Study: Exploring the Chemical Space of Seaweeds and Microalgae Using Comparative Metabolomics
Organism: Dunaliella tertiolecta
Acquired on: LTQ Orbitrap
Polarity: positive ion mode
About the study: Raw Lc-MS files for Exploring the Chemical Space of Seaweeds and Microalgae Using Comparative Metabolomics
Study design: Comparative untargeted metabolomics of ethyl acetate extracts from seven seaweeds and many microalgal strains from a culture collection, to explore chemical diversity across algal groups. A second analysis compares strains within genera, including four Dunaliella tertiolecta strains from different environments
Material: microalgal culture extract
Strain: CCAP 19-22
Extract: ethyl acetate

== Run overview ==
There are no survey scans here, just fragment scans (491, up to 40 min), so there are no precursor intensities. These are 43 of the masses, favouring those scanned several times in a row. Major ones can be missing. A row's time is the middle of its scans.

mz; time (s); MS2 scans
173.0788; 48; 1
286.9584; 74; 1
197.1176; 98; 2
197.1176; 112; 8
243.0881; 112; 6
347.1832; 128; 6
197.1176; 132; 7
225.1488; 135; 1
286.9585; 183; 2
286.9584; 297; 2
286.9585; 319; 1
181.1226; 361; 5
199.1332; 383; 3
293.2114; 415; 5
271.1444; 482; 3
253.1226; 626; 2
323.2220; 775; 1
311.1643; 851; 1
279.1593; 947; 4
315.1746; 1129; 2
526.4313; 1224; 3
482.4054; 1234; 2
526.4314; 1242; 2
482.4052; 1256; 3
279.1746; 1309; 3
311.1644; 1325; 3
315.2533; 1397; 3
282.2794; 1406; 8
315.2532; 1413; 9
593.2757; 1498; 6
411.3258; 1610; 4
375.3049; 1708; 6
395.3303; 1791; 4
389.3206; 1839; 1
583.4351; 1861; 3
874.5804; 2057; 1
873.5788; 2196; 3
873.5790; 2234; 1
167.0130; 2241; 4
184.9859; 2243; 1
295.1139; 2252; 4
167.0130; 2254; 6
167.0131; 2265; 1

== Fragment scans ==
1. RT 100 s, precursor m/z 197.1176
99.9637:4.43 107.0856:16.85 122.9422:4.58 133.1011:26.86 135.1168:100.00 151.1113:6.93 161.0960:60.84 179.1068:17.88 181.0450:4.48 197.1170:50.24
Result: Neutral losses: H2O (water) to 179.1068, H4O2 (two waters) to 161.0960. Level 3: C11H16O3 | [M+H]+ | Loliolide or isomer | CC1(C)CC(O)CC2(C)OC(=O)C=C12. Belongs to Organoheterocyclic compounds > Benzofurans.

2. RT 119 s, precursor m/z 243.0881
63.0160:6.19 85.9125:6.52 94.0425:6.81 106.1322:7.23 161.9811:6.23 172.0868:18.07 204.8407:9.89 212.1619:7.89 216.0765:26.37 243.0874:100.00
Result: [M+H]+ of C12H10N4O2; best candidate, uncertain: lumichrome, Cc1cc2nc3[nH]c(=O)[nH]c(=O)c3nc2cc1C.

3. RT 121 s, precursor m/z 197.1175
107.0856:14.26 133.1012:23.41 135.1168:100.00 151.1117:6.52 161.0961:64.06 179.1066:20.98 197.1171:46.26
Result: Neutral losses: H4O2 (two waters) to 161.0961. C11H16O3, [M+H]+: Loliolide or an isomer (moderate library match). CC1(C)CC(O)CC2(C)OC(=O)C=C12. (Organoheterocyclic compounds > Benzofurans)

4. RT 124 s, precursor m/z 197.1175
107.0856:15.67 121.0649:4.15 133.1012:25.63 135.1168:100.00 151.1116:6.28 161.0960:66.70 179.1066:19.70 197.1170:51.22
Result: Neutral losses: H4O2 (two waters) to 161.0960. Formula C11H16O3, ion [M+H]+. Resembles Loliolide (CC1(C)CC(O)CC2(C)OC(=O)C=C12) but not peak for peak; possibly an isomer. (Organoheterocyclic compounds / Benzofurans)

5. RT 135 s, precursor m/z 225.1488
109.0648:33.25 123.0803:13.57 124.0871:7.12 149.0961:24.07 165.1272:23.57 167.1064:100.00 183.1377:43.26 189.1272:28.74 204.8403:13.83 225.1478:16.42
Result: Fragments: 189.1272 C13H17O+, 183.1377 C11H19O2+, 167.1064 C10H15O2+, 165.1272 C11H17O+, 149.0961 C10H13O+, 109.0648 C7H9O+. C13H21O3+; most likely C13H20O3 as [M+H]+. No structure assigned.

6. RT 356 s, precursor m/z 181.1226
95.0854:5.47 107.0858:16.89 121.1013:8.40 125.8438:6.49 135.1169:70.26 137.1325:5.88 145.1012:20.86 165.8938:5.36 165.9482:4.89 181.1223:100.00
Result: Fragments: 145.1012 C11H13+, 137.1325 C10H17+, 135.1169 C10H15+, 121.1013 C9H13+, 107.0858 C8H11+, 95.0854 C7H11+. C11H17O2+; most likely C11H16O2 as [M+H]+. No structure assigned.
Possible structures for C11H16O2 [M+H]+ (probability):
Dihydroactinidiolide, CC1(C)CCCC2(C)OC(=O)C=C12, p=50%
3,4-dimethyl-1-oxaspiro[4.5]dec-3-en-2-one, CC1=C(C)C2(CCCCC2)OC1=O, p=12%
3,6,6-trimethyl-4,5,7,7a-tetrahydro-1-benzofuran-2-one, CC1=C2CCC(C)(C)CC2OC1=O, p=9%
none of these, p=29%

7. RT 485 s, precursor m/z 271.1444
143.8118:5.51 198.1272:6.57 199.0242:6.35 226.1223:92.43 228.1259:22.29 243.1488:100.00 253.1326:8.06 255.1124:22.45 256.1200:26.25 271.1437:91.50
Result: Peaks explained: 255.1124 C15H15N2O2+, 243.1488 C15H19N2O+, 226.1223 C15H16NO+. C16H19N2O2+; most likely C16H18N2O2 as [M+H]+. No structure assigned.

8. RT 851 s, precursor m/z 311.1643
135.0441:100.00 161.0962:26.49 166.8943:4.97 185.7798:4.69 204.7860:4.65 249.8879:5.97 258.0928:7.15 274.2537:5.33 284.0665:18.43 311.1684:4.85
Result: [M+H]+ of C20H22O3; a weak lead is Avobenzone, COc1ccc(C(=O)CC(=O)c2ccc(C(C)(C)C)cc2)cc1 or something close to it. Class: Linear 1,3-diarylpropanoids. This scan alone may not settle the call.
Possible structures for C20H22O3 [M+H]+ (probability):
Avobenzone, COc1ccc(C(=O)CC(=O)c2ccc(C(C)(C)C)cc2)cc1, p=39%
none of these, p=61%

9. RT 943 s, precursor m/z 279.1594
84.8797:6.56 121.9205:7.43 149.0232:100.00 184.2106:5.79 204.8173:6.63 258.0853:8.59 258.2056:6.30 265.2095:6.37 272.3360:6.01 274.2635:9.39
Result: C16H23O4+; most likely C16H22O4 as [M+H]+. No structure assigned. Class: Benzene and substituted derivatives.
Possible structures for C16H22O4 [M+H]+ (probability):
Octyl hydrogen phthalate, CCCCCCCCOC(=O)c1ccccc1C(=O)O, p=4%
Diisobutyl phthalate, CC(C)COC(=O)c1ccccc1C(=O)OCC(C)C, p=4%
Dibutyl phthalate, CCCCOC(=O)c1ccccc1C(=O)OCCCC, p=4%
none of these, p=88%

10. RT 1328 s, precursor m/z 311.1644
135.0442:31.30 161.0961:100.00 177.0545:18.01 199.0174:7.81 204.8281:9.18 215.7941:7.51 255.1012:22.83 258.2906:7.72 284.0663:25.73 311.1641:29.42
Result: Fragment formulas: 255.1012 C16H15O3+, 161.0961 C11H13O+, 135.0442 C8H7O2+. [M+H]+ of C20H22O3; best candidate, uncertain: Avobenzone, COc1ccc(C(=O)CC(=O)c2ccc(C(C)(C)C)cc2)cc1. Class: Linear 1,3-diarylpropanoids.
Possible structures for C20H22O3 [M+H]+ (probability):
Avobenzone, COc1ccc(C(=O)CC(=O)c2ccc(C(C)(C)C)cc2)cc1, p=56%
none of these, p=44%

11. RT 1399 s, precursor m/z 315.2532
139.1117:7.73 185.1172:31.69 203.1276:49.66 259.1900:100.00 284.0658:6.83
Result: Fragment formulas: 259.1900 C14H27O4+, 203.1276 C10H19O4+, 185.1172 C10H17O3+. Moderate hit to Dibutyl sebacate, CCCCOC(=O)CCCCCCCCC(=O)OCCCC; C18H34O4 as [M+H]+. The formula is firmer than the structure. (Lipids and lipid-like molecules > Fatty Acyls)

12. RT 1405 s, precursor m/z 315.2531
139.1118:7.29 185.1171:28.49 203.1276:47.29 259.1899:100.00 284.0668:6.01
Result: The precursor loses C4H8 (butene) to 259.1899. [M+H]+, C18H34O4, CCCCOC(=O)CCCCCCCCC(=O)OCCCC, Dibutyl sebacate [level 2]. Compound class: Lipids and lipid-like molecules > Fatty Acyls.

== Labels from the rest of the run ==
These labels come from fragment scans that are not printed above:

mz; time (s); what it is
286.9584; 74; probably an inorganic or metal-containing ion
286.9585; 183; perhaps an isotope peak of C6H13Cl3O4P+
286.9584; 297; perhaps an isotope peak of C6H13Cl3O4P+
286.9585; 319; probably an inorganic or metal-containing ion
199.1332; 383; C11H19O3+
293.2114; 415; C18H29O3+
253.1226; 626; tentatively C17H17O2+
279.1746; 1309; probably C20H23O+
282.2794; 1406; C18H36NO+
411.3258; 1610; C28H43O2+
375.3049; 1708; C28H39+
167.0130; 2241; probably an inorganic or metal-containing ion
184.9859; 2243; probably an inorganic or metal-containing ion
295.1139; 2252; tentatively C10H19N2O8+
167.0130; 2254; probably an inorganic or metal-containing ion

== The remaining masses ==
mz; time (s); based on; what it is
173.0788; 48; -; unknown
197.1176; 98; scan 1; tentatively Loliolide or an isomer, C11H16O3 [M+H]+
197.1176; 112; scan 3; tentatively Loliolide or an isomer, C11H16O3 [M+H]+
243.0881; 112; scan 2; tentatively lumichrome, C12H10N4O2 [M+H]+
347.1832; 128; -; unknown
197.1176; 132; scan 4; tentatively Loliolide or an isomer, C11H16O3 [M+H]+
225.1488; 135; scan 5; probably C13H20O3 [M+H]+
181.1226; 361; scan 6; probably C11H16O2 [M+H]+
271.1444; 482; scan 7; probably C16H18N2O2 [M+H]+
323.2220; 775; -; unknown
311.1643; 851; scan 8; tentatively Avobenzone or an isomer, C20H22O3 [M+H]+
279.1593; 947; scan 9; probably C16H22O4 [M+H]+
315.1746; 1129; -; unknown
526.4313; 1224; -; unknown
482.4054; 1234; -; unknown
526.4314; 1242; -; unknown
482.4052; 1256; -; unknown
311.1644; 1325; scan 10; tentatively Avobenzone, C20H22O3 [M+H]+
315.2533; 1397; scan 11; tentatively Dibutyl sebacate or an isomer, C18H34O4 [M+H]+, usually a lab contaminant
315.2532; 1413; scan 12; putatively Dibutyl sebacate, C18H34O4 [M+H]+, usually a lab contaminant
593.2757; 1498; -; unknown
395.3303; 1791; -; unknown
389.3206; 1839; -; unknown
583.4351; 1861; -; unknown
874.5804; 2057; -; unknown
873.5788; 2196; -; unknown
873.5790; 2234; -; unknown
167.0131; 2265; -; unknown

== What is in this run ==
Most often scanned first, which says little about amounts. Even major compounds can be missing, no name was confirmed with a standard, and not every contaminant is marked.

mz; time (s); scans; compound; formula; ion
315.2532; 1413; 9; putatively Dibutyl sebacate, usually a lab contaminant; C18H34O4; [M+H]+
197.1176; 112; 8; tentatively Loliolide or an isomer; C11H16O3; [M+H]+
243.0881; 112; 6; tentatively lumichrome; C12H10N4O2; [M+H]+
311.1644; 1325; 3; tentatively Avobenzone; C20H22O3; [M+H]+